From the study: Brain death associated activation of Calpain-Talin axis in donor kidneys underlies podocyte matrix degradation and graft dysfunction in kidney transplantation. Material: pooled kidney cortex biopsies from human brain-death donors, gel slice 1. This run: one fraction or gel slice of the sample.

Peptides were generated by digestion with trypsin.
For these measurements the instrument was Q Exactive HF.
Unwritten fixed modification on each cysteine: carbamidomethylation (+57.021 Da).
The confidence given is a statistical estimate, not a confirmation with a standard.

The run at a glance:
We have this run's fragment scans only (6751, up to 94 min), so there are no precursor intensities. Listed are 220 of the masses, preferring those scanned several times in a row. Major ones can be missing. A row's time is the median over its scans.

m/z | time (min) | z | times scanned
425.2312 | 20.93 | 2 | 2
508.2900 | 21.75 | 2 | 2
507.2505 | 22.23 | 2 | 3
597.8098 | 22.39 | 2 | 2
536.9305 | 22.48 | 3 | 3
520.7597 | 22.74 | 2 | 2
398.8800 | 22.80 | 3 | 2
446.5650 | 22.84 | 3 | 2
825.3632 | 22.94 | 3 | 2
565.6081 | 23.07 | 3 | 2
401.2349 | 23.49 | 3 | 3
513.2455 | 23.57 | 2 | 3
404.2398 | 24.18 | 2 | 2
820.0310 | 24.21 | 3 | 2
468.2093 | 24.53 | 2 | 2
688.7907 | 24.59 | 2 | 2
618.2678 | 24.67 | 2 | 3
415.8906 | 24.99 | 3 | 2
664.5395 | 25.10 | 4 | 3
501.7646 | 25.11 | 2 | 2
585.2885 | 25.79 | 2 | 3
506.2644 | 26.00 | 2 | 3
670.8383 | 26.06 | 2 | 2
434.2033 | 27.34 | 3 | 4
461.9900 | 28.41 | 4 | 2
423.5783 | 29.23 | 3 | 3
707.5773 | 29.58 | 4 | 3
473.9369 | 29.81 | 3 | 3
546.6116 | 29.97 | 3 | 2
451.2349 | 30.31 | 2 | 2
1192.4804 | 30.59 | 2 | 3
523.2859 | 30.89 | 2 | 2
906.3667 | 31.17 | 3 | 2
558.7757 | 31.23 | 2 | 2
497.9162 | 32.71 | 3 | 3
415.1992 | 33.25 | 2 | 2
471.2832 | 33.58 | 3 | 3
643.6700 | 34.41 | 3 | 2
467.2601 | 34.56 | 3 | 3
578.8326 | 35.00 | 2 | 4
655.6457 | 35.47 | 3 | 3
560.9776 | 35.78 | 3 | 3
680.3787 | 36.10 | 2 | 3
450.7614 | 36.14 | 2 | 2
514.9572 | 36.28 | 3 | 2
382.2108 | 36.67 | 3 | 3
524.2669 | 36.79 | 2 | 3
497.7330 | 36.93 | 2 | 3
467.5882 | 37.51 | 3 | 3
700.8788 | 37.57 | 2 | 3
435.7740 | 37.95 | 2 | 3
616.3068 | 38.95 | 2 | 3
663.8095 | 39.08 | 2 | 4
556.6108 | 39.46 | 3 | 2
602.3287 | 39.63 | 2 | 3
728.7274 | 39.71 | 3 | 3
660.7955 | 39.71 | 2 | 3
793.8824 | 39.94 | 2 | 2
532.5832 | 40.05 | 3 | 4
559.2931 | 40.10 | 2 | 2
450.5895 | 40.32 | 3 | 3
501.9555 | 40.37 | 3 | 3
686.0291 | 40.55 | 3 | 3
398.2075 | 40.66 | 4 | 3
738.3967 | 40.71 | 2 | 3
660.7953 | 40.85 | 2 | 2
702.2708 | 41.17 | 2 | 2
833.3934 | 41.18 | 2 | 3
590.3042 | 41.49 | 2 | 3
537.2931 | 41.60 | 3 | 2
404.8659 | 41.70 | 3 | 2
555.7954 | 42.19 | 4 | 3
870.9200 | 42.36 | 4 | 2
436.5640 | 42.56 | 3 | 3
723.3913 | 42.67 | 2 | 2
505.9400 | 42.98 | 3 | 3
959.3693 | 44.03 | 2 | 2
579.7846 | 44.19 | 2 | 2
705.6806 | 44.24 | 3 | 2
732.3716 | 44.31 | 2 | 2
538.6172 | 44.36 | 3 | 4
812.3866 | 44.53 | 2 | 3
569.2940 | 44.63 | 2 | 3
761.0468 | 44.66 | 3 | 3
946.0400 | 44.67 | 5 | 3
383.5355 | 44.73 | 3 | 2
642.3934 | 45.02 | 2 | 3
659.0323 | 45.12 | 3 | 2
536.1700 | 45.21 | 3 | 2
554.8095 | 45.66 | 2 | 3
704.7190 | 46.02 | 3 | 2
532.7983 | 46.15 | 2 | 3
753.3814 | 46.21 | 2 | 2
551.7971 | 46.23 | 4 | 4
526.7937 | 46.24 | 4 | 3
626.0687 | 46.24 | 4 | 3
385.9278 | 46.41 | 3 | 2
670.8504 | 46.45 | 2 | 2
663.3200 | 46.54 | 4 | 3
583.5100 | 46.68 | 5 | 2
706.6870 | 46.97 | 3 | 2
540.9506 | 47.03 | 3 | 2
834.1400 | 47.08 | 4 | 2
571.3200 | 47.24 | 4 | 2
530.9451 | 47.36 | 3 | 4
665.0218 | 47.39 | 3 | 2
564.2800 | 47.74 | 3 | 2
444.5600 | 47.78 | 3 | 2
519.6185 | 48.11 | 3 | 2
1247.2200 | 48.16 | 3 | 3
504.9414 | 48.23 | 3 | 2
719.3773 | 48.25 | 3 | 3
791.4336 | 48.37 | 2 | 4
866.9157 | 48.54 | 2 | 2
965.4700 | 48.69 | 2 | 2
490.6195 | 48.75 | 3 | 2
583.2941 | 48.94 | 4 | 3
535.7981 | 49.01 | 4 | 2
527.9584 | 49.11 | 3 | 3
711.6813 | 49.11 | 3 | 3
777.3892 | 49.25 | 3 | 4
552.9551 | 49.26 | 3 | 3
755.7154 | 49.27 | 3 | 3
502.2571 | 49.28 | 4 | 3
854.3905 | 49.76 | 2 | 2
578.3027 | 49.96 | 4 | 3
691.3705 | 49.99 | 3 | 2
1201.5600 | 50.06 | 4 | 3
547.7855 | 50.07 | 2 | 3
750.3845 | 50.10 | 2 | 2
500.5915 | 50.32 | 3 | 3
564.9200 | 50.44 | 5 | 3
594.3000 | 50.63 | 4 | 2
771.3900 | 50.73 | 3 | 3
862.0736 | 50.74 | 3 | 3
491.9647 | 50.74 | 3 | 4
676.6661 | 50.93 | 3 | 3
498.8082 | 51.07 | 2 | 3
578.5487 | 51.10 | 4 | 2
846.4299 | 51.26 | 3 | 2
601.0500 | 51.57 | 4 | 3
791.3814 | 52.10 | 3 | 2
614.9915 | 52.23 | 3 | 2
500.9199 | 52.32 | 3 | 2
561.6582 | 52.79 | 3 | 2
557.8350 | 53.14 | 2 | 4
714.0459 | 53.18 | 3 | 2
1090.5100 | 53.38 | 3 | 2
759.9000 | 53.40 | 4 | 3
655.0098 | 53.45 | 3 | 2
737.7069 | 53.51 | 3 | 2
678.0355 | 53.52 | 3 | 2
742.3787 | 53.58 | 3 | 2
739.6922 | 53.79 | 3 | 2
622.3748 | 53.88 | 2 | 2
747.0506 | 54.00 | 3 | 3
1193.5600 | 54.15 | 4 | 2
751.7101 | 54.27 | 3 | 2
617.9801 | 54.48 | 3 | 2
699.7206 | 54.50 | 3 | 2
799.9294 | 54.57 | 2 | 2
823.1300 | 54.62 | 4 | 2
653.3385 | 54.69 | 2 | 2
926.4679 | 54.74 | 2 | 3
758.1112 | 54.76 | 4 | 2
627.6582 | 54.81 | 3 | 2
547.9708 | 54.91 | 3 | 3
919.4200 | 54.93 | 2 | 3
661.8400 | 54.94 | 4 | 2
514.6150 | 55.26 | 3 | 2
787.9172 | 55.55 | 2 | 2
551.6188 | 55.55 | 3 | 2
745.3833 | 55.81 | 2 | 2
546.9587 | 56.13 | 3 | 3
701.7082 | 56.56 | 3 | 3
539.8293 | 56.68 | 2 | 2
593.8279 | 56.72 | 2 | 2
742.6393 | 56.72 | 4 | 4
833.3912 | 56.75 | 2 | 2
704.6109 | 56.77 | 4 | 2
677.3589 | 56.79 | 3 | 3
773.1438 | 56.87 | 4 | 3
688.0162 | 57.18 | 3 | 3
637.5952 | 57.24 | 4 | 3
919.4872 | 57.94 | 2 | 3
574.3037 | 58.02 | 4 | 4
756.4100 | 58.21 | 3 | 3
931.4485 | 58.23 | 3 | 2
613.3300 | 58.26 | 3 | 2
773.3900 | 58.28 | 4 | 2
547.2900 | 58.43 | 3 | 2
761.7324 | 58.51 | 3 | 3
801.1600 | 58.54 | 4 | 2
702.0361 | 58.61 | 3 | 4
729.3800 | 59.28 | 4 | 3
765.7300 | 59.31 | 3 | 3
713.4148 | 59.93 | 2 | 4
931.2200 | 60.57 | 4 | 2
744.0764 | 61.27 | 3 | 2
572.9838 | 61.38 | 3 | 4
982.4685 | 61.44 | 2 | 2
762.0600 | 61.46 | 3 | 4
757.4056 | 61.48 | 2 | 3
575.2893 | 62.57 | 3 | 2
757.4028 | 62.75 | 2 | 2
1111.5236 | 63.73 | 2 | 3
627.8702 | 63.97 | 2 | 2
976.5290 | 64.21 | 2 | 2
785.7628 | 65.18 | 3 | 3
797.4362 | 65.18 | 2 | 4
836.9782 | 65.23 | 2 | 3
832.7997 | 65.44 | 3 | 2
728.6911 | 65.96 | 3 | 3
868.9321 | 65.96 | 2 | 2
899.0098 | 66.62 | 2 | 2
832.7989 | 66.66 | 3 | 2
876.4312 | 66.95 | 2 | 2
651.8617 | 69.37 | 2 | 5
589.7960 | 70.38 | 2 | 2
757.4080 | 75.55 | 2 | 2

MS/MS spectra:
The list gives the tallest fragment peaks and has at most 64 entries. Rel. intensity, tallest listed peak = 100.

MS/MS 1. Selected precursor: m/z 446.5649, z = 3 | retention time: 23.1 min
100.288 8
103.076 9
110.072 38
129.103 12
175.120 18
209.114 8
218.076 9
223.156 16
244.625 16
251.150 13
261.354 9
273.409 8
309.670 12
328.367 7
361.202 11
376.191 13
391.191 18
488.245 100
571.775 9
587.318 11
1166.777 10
Labelled peaks: y1 +R at 175.120 | y3 +SE at 391.191 | y4 +P at 488.245 | y4^2+ at 244.625 | y5 +V at 587.318 | b2 +HI at 251.150 | b6^2+ at 376.191 | b3-H2O at 361.202 | b5-H2O^2+ at 309.670 | a2 at 223.156 | imm H at 110.072
Possible sequences:
  HIQKEDVPSER	secure, 99%
Source protein: Alpha-S1-casein (CSN1S1, P02662, Bos taurus), a common contaminant

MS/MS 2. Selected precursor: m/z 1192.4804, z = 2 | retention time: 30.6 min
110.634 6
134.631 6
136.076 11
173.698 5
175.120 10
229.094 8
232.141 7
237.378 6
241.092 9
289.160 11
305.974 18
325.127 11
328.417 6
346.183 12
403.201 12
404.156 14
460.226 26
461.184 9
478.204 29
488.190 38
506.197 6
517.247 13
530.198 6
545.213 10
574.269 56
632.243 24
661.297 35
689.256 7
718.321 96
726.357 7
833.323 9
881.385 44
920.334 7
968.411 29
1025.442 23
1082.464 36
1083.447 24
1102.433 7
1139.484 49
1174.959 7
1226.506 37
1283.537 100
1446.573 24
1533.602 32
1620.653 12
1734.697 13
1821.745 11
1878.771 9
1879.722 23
Labelled peaks: y1 +R at 175.120 | y2 +G at 232.141 | y3 +G at 289.160 | y4 +G at 346.183 | y5 +G at 403.201 | y6 +G at 460.226 | y7 +G at 517.247 | y8 +G at 574.269 | y9 +S at 661.297 | y10 +G at 718.321 | y11 +Y at 881.385 | y12 +S at 968.411 | y13 +G at 1025.442 | y14 +G at 1082.464 | y15 +G at 1139.484 | y16 +S at 1226.506 | y17 +G at 1283.537 | y18 +Y at 1446.573 | y19 +S at 1533.602 | y20 +S at 1620.653 | y22 +GG at 1734.697 | y23 +S at 1821.745 | y24 +G at 1878.771 | b4 at 229.094 | b7 +GGY at 506.197 | b6-H2O at 325.127 | b7-H2O at 488.190 | b8-H2O at 545.213 | b9-H2O at 632.243 | b10-H2O at 689.256 | b12-H2O at 833.323 | b13-H2O at 920.334 | a7 at 478.204 | imm Y at 136.076
Possible sequences:
  GGGGGGYGSGGSSYGSGGGSYGSGGGGGGGR	secure, 99%
Source protein: Keratin, type II cytoskeletal 1 (KRT1, P04264) (or a close relative), a common contaminant

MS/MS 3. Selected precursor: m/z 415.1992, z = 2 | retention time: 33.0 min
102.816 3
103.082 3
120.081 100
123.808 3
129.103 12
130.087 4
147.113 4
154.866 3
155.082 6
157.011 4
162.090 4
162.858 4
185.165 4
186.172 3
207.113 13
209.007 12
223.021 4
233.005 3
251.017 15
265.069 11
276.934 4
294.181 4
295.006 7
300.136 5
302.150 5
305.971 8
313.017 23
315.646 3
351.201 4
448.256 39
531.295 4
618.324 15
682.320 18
Labelled peaks: y1 +K at 147.113 | y2 +F at 294.181 | y3 +G at 351.201 | y4 +P at 448.256 | y6 +SM[Oxidation] at 682.320 | y1-H2O at 129.103 | y1-NH3 at 130.087 | y5-CH4SO at 531.295 | y6-CH4SO at 618.324 | a2 at 207.113 | int(PG) at 155.082 | int(PGF) at 302.150 | imm F at 120.081
Possible sequences:
  FSM[Oxidation]PGFK	secure, 99%
Source protein: Neuroblast differentiation-associated protein AHNAK (AHNAK, Q09666)

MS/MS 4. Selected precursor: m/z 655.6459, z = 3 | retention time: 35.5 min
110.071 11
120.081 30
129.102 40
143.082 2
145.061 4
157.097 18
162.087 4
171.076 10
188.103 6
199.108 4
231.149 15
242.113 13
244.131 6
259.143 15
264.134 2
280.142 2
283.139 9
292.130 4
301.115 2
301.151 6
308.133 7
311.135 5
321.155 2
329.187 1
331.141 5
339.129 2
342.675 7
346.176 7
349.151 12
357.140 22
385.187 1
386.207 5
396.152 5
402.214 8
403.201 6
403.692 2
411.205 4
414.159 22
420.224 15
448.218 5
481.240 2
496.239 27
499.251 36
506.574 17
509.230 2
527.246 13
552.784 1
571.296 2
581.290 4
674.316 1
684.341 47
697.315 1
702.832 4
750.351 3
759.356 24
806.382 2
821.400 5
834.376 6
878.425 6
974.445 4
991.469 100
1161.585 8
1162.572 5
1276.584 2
Labelled peaks: y3 +GPR at 329.187 | y4 +G at 386.207 | y6 +GQ at 571.296 | y7 +P[Oxidation] at 684.341 | y7^2+ at 342.675 | y8 +H at 821.400 | y8^2+ at 411.205 | y9 +G at 878.425 | y10 +P[Oxidation] at 991.469 | y10^2+ at 496.239 | y11^2+ +I at 552.784 | y12 +G at 1161.585 | y12^2+ at 581.290 | y13 +D at 1276.584 | y14^2+ +A at 674.316 | y15^2+ +G at 702.832 | y16^2+ +P[Oxidation] at 759.356 | b2 +GV at 157.097 | b3 +S at 244.131 | b4 +G at 301.151 | b5 +F at 448.218 | b11 at 974.445 | y16-H2O^2+ at 750.351 | b4-H2O at 283.139 | a2 at 129.102 | a5 at 420.224 | int(P[Oxidation]G-CO) at 143.082 | int(SG) at 145.061 | int(P[Oxidation]G) at 171.076 | int(P[Oxidation]GA) at 242.113 | int(SGF) at 292.130 | int(GADG) at 301.115 | int(P[Oxidation]GH) at 308.133 | int(P[Oxidation]GAD) at 357.140 | int(P[Oxidation]GADG) at 414.159 | int(P[Oxidation]GADGI) at 527.246 | imm H at 110.071 | imm F at 120.081
Possible sequences:
  GVSGFP[Oxidation]GADGIP[Oxidation]GHP[Oxidation]GQGGPR	probable, 90%
Source protein: Collagen alpha-2(IV) chain (COL4A2, P08572)

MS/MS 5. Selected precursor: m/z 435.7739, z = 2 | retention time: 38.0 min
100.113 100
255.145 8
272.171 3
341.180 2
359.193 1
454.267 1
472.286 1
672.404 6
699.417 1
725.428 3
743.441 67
Labelled peaks: y2 +PR at 272.171 | y2-NH3 at 255.145
Possible sequences:
  LSLITAPR	uncertain, 60%
Source protein: Mitotic interactor and substrate of PLK1 (MISP, Q8IVT2), if the peptide is right

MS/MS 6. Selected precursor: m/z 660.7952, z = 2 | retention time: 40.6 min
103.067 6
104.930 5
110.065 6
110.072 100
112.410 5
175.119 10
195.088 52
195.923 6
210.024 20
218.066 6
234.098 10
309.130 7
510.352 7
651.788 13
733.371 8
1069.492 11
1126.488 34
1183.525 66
Labelled peaks: y1 +R at 175.119 | y15 at 1183.525 | b2 +HG at 195.088 | b4 +GG at 309.130 | b3-H2O at 234.098 | precursor-H2O^2+ at 651.788 | imm H at 110.072
Possible sequences:
  HGGGGGGFGGGGFGSR	probable, 90%
Source protein: Keratin, type II cytoskeletal 2 epidermal (KRT2, P35908) (or a close relative), a common contaminant

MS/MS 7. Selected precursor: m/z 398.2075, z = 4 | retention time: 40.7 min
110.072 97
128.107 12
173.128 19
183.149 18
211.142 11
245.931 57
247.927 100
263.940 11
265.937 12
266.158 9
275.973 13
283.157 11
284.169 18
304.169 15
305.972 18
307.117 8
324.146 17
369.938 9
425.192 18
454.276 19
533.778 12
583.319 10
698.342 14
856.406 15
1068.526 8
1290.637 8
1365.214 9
Labelled peaks: y2 +HK at 284.169 | y4 +GL at 454.276 | y5 +E at 583.319 | y6 +D at 698.342 | y8 +SA at 856.406 | y10^2+ +PL at 533.778 | y2-H2O at 266.158 | y5-H2O^2+ at 283.157 | a2 at 173.128 | int(TWH) at 425.192 | imm H at 110.072
Possible sequences:
  VTWHPLSADEGLHK	probable, 90%
Source protein: Collagen alpha-1(XIV) chain (COL14A1, Q05707)

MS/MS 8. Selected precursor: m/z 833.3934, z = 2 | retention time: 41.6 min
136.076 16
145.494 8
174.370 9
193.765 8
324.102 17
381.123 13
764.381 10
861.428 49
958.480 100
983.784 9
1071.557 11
Labelled peaks: y8 at 764.381 | y9 +P at 861.428 | y10 +P at 958.480 | y11 +L at 1071.557 | b2 +YC at 324.102 | b3 +G at 381.123 | imm Y at 136.076
Possible sequences:
  YCGVDLPPPGSTTSSK	probable, 90%
Source protein: Cubilin (CUBN, O60494)

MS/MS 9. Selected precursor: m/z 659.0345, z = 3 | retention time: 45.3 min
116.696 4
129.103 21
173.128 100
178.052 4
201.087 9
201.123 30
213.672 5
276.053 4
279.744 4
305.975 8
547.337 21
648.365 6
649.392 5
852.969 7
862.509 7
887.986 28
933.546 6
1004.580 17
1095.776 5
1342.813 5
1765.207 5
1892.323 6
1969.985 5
Labelled peaks: y4 at 547.337 | y7 +TIT at 862.509 | y8 +A at 933.546 | y9 +A at 1004.580 | y16^2+ at 887.986 | b2 +TV at 201.123 | y1-H2O at 129.103 | a2 at 173.128 | int(AE) at 201.087
Possible sequences:
  TVAELEAEKAATITPFRK	probable, 90%
Source protein: NAD(P) transhydrogenase, mitochondrial (NNT, Q13423)

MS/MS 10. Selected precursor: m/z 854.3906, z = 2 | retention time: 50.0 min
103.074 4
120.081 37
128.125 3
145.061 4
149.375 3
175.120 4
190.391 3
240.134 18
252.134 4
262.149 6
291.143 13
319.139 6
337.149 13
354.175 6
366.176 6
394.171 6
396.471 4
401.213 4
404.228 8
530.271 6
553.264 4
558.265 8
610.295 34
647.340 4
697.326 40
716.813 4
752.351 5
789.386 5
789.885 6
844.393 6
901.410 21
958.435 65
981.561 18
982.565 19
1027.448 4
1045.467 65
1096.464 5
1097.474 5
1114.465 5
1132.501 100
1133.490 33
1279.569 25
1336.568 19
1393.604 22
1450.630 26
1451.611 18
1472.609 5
Labelled peaks: y1 +R at 175.120 | y2 +S at 262.149 | y5 +GSF at 553.264 | y6 +G at 610.295 | y7 +S at 697.326 | y8 +F at 844.393 | y9 +G at 901.410 | y10 +G at 958.435 | y11 +S at 1045.467 | y12 +S at 1132.501 | y13 +F at 1279.569 | y14 +G at 1336.568 | y15 +G at 1393.604 | y16 +G at 1450.630 | b2 +GS at 145.061 | y11-H2O at 1027.448 | y16-H2O^2+ at 716.813 | b3-H2O at 240.134 | b5-H2O at 354.175 | b7-H2O at 558.265 | int(GGGF) at 319.139 | imm F at 120.081
Possible sequences:
  GSLGGGFSSGGFSGGSFSR	secure, 99%
Source protein: Keratin, type I cytoskeletal 10 (KRT10, P13645) (or a close relative), a common contaminant

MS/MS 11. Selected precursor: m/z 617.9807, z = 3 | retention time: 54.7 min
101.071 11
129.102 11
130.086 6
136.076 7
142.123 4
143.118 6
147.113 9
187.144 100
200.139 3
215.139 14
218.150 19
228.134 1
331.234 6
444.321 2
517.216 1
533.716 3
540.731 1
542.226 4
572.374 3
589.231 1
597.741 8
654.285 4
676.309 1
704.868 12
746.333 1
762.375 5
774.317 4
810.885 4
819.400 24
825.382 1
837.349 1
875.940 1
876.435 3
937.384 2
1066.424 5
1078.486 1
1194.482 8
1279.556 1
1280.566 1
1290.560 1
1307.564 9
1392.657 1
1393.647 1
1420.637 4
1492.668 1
Labelled peaks: y1 +K at 147.113 | y2 +A at 218.150 | y3 +I at 331.234 | y4 +L at 444.321 | y5 +Q at 572.374 | y11^2+ at 704.868 | y12^2+ +D at 762.375 | y13^2+ +N at 819.400 | y14^2+ +L at 875.940 | b2 +TL at 215.139 | b10 at 1280.566 | y1-H2O at 129.102 | y1-NH3 at 130.086 | y2-H2O at 200.139 | y13-NH3^2+ at 810.885 | a2 at 187.144 | int(LN) at 228.134 | int(NDMR) at 517.216 | imm Q at 101.071 | imm Y at 136.076
Possible sequences:
  TLNDMRQEYEQLIAK	secure, 99%
Source protein: Keratin, type I cytoskeletal 9 (KRT9, P35527) (or a close relative), a common contaminant

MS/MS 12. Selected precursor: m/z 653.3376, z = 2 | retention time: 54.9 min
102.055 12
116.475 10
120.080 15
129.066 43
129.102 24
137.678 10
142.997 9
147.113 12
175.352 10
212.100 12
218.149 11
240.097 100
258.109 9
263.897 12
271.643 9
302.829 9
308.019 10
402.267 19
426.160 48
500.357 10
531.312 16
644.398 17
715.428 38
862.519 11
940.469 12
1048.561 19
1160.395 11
Labelled peaks: y1 +K at 147.113 | y2 +A at 218.149 | y4 +AL at 402.267 | y5 +E at 531.312 | y6 +L at 644.398 | y7 +A at 715.428 | y8 +F at 862.519 | y10 +AD at 1048.561 | b2 +EQ at 258.109 | y1-H2O at 129.102 | b2-H2O at 240.097 | b4-H2O at 426.160 | a1 at 102.055 | imm F at 120.080
Possible sequences:
  EQADFALEALAK	uncertain, 50%
  EQADFAIEALAK	uncertain, 50%
I/L variants: identical fragment masses.
Source protein: Myosin-9 (MYH9, P35579) (or a close relative)

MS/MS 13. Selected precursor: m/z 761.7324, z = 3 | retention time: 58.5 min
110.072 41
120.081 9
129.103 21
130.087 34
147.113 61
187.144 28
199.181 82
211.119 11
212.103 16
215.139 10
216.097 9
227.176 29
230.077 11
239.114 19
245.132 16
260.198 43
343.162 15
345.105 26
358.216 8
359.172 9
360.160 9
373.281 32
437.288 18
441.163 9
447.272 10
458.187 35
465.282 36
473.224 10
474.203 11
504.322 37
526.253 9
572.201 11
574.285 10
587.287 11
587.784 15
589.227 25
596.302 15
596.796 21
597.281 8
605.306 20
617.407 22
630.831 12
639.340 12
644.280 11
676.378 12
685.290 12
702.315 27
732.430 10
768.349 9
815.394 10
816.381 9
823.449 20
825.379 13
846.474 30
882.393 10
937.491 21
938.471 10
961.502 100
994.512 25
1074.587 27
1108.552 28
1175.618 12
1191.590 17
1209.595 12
Labelled peaks: y1 +K at 147.113 | y2 +I at 260.198 | y3 +L at 373.281 | y3^2+ at 187.144 | y4 +M at 504.322 | y5 +I at 617.407 | y6 +D at 732.430 | y7 +N at 846.474 | y8 +D at 961.502 | y9 +L at 1074.587 | b2 +II at 227.176 | b4 +TH at 465.282 | b6 +PN at 676.378 | b7 +F at 823.449 | b8 +N at 937.491 | b9 +G at 994.512 | b10 +N at 1108.552 | b11 +T at 1209.595 | b11^2+ at 605.306 | y1-H2O at 129.103 | y1-NH3 at 130.087 | b4-H2O at 447.272 | b11-H2O at 1191.590 | b11-H2O^2+ at 596.302 | b11-NH3^2+ at 596.796 | b15-NH3^2+ at 825.379 | a2 at 199.181 | a4 at 437.288 | int(TH-CO) at 211.119 | int(PN) at 212.103 | int(IT) at 215.139 | int(NT) at 216.097 | int(DN) at 230.077 | int(TH) at 239.114 | int(IM) at 245.132 | int(LDN) at 343.162 | int(DND) at 345.105 | int(IML) at 358.216 | int(PNF) at 359.172 | int(DIM) at 360.160 | int(LDND) at 458.187 | int(NDIM) at 474.203 | int(PNFNGN) at 644.280 | imm H at 110.072 | imm F at 120.081
Possible sequences:
  IITHPNFNGNTLDNDIMLIK	secure, 99%
Source protein: Trypsin (P00761, Sus scrofa), a common contaminant

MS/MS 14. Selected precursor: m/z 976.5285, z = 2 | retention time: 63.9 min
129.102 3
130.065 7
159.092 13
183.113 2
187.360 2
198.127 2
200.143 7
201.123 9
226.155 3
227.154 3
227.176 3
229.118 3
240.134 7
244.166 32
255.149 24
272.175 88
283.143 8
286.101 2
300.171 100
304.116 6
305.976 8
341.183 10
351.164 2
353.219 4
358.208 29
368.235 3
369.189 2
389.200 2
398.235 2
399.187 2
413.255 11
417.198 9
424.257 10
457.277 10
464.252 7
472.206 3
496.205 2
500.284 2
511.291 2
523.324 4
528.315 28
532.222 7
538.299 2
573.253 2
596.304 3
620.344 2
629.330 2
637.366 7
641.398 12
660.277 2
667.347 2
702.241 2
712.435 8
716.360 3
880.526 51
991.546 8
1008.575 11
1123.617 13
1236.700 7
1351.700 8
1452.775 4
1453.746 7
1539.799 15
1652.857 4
Labelled peaks: y2 +PK at 244.166 | y3 +N at 358.208 | y4 +V at 457.277 | y5 +A at 528.315 | y6 +I at 641.398 | y7 +A at 712.435 | y9 +PA at 880.526 | y10 +Q at 1008.575 | y11 +D at 1123.617 | y12 +L at 1236.700 | y14 +TD at 1452.775 | y15 +S at 1539.799 | b2 +WL at 300.171 | b3 +I at 413.255 | b4 +S at 500.284 | b6 +TD at 716.360 | y1-H2O at 129.102 | y2-H2O at 226.155 | y3-NH3 at 341.183 | y5-NH3 at 511.291 | a2 at 272.175 | int(IS-H2O) at 183.113 | int(IS) at 201.123 | int(LI) at 227.176 | int(DL) at 229.118 | int(PAA) at 240.134 | int(STD-H2O) at 286.101 | int(STD) at 304.116 | int(PAAI) at 353.219 | int(ISTD) at 417.198 | int(PAAIA) at 424.257 | int(DLDQ) at 472.206 | int(PAAIAV) at 523.324 | imm W at 159.092
Possible sequences:
  WLISTDLDQPAAIAVNPK	secure, 99%
Source protein: Low-density lipoprotein receptor-related protein 2 (LRP2, P98164)

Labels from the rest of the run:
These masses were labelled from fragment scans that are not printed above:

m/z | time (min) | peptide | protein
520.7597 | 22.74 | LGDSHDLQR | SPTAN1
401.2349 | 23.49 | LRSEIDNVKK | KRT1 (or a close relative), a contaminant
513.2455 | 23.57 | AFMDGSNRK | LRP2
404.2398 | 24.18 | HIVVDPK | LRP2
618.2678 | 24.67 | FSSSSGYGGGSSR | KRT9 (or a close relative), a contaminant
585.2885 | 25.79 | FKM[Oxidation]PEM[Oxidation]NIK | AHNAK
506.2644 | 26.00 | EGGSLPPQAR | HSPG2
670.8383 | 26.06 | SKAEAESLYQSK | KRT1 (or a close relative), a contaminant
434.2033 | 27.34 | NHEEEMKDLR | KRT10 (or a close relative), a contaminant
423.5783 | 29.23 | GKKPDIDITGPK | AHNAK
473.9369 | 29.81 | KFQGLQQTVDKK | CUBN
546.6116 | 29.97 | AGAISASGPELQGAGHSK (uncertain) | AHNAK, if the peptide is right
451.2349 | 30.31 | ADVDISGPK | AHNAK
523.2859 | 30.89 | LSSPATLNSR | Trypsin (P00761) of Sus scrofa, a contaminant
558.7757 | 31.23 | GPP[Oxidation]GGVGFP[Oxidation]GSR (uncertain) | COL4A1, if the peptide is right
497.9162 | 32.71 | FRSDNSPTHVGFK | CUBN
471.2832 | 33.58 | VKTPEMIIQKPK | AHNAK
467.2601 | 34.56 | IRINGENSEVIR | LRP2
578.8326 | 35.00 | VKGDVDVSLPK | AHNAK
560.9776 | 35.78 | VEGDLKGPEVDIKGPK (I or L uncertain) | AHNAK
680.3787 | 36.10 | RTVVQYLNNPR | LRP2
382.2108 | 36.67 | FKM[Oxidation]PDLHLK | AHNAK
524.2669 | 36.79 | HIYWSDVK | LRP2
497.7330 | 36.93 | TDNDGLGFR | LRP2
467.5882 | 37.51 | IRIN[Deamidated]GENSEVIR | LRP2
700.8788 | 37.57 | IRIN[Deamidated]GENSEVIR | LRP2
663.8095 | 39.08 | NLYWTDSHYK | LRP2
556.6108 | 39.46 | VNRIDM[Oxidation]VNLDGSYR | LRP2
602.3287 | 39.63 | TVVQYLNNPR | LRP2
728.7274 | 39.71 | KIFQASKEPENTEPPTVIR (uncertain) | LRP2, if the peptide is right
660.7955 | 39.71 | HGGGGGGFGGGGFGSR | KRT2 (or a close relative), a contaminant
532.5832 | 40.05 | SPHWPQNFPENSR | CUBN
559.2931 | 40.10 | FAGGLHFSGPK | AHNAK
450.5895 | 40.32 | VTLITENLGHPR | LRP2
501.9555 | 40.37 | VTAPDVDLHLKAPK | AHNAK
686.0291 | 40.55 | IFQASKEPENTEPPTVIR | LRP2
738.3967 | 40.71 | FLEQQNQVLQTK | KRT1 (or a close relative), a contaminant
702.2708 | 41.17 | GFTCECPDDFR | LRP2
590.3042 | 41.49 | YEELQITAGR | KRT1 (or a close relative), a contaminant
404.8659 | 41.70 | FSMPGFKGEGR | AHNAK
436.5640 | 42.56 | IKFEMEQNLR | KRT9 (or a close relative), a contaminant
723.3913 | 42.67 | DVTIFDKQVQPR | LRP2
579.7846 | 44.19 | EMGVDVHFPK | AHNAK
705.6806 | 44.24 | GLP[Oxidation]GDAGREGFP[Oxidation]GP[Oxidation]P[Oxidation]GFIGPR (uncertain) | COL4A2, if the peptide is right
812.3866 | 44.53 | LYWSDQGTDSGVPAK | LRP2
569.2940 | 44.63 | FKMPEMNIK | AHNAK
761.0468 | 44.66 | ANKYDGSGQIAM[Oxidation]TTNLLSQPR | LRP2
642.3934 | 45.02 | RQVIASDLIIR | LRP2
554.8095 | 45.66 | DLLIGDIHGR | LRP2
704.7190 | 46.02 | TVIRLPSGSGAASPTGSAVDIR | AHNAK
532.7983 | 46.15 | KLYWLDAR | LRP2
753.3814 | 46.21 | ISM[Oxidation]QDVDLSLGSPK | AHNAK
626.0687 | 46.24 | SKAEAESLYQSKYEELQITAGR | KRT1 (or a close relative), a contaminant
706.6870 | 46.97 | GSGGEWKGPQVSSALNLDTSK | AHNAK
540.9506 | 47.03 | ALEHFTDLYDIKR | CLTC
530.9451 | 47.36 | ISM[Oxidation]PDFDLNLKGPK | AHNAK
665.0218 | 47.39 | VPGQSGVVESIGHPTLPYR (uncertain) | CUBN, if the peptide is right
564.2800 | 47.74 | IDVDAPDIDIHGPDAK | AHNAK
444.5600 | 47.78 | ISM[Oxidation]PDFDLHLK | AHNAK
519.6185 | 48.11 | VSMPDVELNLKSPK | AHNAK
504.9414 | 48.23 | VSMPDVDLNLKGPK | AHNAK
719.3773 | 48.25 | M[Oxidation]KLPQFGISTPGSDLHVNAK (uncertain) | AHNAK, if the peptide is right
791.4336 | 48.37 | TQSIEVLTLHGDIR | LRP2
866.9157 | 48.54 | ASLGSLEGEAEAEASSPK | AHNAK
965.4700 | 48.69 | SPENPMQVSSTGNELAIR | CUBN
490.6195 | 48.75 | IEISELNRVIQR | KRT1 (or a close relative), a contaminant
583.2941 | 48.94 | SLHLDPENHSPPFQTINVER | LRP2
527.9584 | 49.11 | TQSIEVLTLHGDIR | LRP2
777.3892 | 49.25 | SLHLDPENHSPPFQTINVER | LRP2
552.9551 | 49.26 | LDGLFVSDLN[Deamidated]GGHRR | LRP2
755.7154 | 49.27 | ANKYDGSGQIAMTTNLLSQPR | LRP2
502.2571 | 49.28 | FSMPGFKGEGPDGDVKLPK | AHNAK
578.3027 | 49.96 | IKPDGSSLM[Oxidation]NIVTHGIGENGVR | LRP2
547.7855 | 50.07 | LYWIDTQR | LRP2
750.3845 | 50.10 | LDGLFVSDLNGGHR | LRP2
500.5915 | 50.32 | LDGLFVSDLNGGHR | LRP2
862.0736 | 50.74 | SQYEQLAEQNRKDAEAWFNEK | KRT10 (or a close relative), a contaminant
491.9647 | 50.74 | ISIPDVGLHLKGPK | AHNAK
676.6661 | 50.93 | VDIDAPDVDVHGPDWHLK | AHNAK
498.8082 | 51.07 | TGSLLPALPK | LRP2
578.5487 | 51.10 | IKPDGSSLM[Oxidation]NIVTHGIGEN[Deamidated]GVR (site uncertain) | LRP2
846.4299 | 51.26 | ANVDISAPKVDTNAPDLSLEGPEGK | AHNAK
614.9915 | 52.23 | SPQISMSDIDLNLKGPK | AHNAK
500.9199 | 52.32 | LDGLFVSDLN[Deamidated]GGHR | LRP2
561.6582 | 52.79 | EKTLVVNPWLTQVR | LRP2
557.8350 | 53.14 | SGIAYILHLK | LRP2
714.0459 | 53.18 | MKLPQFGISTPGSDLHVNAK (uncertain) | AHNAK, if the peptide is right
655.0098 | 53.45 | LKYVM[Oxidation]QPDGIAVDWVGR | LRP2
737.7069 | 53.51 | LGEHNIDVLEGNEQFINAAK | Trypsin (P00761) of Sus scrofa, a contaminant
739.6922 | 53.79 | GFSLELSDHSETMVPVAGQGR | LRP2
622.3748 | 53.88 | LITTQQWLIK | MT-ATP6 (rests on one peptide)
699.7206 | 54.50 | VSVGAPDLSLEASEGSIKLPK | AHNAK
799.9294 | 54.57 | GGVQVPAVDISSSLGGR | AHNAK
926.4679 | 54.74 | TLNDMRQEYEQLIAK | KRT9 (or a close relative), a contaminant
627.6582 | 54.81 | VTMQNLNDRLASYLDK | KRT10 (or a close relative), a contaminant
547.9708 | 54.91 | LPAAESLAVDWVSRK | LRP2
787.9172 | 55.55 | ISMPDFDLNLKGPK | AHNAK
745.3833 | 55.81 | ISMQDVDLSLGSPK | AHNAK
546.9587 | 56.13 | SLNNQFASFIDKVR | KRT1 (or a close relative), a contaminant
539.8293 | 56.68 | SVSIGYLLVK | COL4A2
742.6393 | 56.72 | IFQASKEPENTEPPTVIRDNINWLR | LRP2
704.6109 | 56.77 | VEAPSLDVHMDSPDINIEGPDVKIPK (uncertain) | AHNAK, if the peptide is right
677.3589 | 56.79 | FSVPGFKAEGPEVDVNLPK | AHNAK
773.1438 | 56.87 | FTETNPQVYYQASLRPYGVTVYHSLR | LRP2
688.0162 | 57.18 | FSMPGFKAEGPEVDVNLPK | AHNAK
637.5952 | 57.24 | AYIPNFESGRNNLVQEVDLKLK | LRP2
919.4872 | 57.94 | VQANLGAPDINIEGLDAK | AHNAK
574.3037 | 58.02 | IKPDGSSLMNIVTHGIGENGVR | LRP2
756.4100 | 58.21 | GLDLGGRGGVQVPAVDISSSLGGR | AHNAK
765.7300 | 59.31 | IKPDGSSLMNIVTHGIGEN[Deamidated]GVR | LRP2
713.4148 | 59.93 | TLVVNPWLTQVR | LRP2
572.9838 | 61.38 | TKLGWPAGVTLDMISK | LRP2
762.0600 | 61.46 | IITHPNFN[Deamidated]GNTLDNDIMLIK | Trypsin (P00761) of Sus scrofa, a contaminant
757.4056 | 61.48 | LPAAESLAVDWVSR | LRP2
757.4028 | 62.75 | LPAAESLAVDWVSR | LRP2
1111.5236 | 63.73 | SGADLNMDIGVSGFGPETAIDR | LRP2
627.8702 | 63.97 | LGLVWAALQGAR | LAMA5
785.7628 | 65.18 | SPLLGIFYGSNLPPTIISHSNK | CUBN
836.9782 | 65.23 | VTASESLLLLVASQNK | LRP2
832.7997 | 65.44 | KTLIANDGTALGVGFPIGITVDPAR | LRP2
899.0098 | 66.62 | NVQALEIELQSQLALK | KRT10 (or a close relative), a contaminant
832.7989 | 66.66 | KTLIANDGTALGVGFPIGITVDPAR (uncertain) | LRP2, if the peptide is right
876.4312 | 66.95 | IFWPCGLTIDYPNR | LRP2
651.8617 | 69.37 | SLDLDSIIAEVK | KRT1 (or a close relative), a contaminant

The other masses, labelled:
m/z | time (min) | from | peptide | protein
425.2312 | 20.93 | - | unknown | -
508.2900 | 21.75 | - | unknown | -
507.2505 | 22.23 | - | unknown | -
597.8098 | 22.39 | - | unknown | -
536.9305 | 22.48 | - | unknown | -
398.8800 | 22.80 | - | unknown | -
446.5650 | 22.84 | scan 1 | HIQKEDVPSER | CSN1S1 of Bos taurus, a contaminant
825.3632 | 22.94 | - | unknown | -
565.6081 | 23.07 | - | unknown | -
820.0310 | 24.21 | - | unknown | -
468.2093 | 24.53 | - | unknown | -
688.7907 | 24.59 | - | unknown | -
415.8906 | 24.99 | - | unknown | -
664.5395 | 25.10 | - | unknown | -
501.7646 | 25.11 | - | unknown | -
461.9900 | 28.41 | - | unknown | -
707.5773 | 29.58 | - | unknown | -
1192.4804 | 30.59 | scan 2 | GGGGGGYGSGGSSYGSGGGSYGSGGGGGGGR | KRT1 (or a close relative), a contaminant
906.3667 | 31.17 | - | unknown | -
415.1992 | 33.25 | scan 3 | FSM[Oxidation]PGFK | AHNAK
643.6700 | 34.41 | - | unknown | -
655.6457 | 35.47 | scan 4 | GVSGFP[Oxidation]GADGIP[Oxidation]GHP[Oxidation]GQGGPR | COL4A2
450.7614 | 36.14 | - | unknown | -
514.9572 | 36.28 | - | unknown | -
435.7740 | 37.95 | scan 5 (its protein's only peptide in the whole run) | LSLITAPR (uncertain) | MISP, if the peptide is right (rests on one peptide)
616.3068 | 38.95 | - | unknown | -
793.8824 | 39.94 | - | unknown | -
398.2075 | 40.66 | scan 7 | VTWHPLSADEGLHK | COL14A1
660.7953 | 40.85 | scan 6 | HGGGGGGFGGGGFGSR | KRT2 (or a close relative), a contaminant
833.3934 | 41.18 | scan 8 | YCGVDLPPPGSTTSSK | CUBN
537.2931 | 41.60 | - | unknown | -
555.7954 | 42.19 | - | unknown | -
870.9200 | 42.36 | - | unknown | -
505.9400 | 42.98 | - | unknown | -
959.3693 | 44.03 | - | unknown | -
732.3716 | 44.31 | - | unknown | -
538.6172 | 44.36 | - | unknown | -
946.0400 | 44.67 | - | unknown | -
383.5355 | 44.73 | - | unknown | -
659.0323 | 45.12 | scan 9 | TVAELEAEKAATITPFRK | NNT
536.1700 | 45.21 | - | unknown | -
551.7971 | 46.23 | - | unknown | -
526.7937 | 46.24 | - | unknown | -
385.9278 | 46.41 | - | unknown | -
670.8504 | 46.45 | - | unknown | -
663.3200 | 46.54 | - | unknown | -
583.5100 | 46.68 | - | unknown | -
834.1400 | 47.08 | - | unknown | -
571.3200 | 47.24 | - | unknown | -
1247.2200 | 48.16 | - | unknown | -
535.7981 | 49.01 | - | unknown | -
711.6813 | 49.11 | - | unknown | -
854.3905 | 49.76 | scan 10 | GSLGGGFSSGGFSGGSFSR | KRT10 (or a close relative), a contaminant
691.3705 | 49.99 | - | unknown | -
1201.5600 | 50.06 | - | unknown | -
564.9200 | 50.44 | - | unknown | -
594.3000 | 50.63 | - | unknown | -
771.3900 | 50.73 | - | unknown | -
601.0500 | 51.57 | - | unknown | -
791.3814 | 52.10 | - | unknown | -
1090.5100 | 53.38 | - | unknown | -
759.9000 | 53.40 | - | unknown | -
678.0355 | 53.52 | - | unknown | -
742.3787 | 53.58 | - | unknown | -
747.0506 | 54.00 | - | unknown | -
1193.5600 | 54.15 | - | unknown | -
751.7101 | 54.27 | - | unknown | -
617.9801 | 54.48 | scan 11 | TLNDMRQEYEQLIAK | KRT9 (or a close relative), a contaminant
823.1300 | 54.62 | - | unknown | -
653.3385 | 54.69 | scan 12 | EQADFALEALAK (I or L uncertain) | MYH9 (or a close relative)
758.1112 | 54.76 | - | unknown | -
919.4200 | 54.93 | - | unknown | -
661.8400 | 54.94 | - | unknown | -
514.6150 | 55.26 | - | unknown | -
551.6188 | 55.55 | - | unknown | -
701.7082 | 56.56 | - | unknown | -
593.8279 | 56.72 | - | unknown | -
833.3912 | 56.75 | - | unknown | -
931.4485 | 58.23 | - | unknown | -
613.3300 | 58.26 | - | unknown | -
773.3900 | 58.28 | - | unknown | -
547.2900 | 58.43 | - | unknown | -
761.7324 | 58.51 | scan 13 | IITHPNFNGNTLDNDIMLIK | Trypsin (P00761) of Sus scrofa, a contaminant
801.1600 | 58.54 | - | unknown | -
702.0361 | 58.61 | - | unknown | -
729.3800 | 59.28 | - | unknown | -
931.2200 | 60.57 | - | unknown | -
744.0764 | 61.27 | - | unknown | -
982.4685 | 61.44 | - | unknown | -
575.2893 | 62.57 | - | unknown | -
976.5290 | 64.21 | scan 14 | WLISTDLDQPAAIAVNPK | LRP2
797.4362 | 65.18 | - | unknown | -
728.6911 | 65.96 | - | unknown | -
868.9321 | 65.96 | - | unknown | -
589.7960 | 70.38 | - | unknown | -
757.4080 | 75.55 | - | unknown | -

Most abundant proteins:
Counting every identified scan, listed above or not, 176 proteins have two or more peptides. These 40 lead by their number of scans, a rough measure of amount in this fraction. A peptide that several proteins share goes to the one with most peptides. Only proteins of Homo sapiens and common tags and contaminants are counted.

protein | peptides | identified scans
Neuroblast differentiation-associated protein AHNAK (AHNAK, Q09666) | 258 | 450
Low-density lipoprotein receptor-related protein 2 (LRP2, P98164) | 149 | 362
Basement membrane-specific heparan sulfate proteoglycan core protein (HSPG2, P98160) | 74 | 101
Keratin, type II cytoskeletal 1 (KRT1, P04264), a common contaminant | 47 | 101
Cubilin (CUBN, O60494) | 68 | 99
Myosin-9 (MYH9, P35579) | 65 | 80
Keratin, type I cytoskeletal 10 (KRT10, P13645), a common contaminant | 35 | 68
Collagen alpha-1(XII) chain (COL12A1, Q99715) | 48 | 51
Cytoplasmic dynein 1 heavy chain 1 (DYNC1H1, Q14204) | 48 | 51
Keratin, type II cytoskeletal 2 epidermal (KRT2, P35908), a common contaminant | 31 | 51
Laminin subunit alpha-5 (LAMA5, O15230) | 44 | 50
Spectrin beta chain, non-erythrocytic 1 (SPTBN1, Q01082) | 45 | 47
Collagen alpha-1(XIV) chain (COL14A1, Q05707) | 34 | 44
Keratin, type I cytoskeletal 9 (KRT9, P35527), a common contaminant | 23 | 44
E3 ubiquitin-protein ligase UBR4 (UBR4, Q5T4S7) | 42 | 42
NAD(P) transhydrogenase, mitochondrial (NNT, Q13423) | 35 | 41
Plectin (PLEC, Q15149) | 40 | 40
Clathrin heavy chain 1 (CLTC, Q00610) | 30 | 33
Lipopolysaccharide-responsive and beige-like anchor protein (LRBA, P50851) | 29 | 31
Filamin-A (FLNA, P21333) | 29 | 29
Maltase-glucoamylase (MGAM, O43451) | 22 | 28
Spectrin alpha chain, non-erythrocytic 1 (SPTAN1, Q13813) | 27 | 27
Trypsin (P00761, Sus scrofa), a common contaminant | 5 | 23
Solute carrier family 25 member 3 (SLC25A3, Q00325) | 14 | 22
ADP/ATP translocase 3 (SLC25A6, P12236) | 14 | 20
Myosin-10 (MYH10, P35580) | 19 | 19
Sodium/potassium-transporting ATPase subunit alpha-1 (ATP1A1, P05023) | 15 | 15
Filamin-B (FLNB, O75369) | 15 | 15
Histone H1.4 (H1-4, P10412) | 12 | 14
Actin, cytoplasmic 2 (ACTG1, P63261) (or a close relative) | 10 | 14
Albumin (ALB, P02768) | 13 | 13
Elongation factor 1-alpha 1 (EEF1A1, P68104) (or a close relative) | 10 | 12
Desmoplakin (DSP, P15924) | 11 | 11
Thrombospondin-1 (THBS1, P07996) | 10 | 10
Pyruvate kinase PKM (PKM, P14618) | 10 | 10
Laminin subunit gamma-1 (LAMC1, P11047) | 10 | 10
Phosphoenolpyruvate carboxykinase [GTP], mitochondrial (PCK2, Q16822) | 9 | 10
Collagen alpha-2(IV) chain (COL4A2, P08572) | 9 | 10
Hornerin (HRNR, Q86YZ3), a common contaminant | 8 | 10
Keratin, type II cytoskeletal 5 (KRT5, P13647), a common contaminant | 9 | 9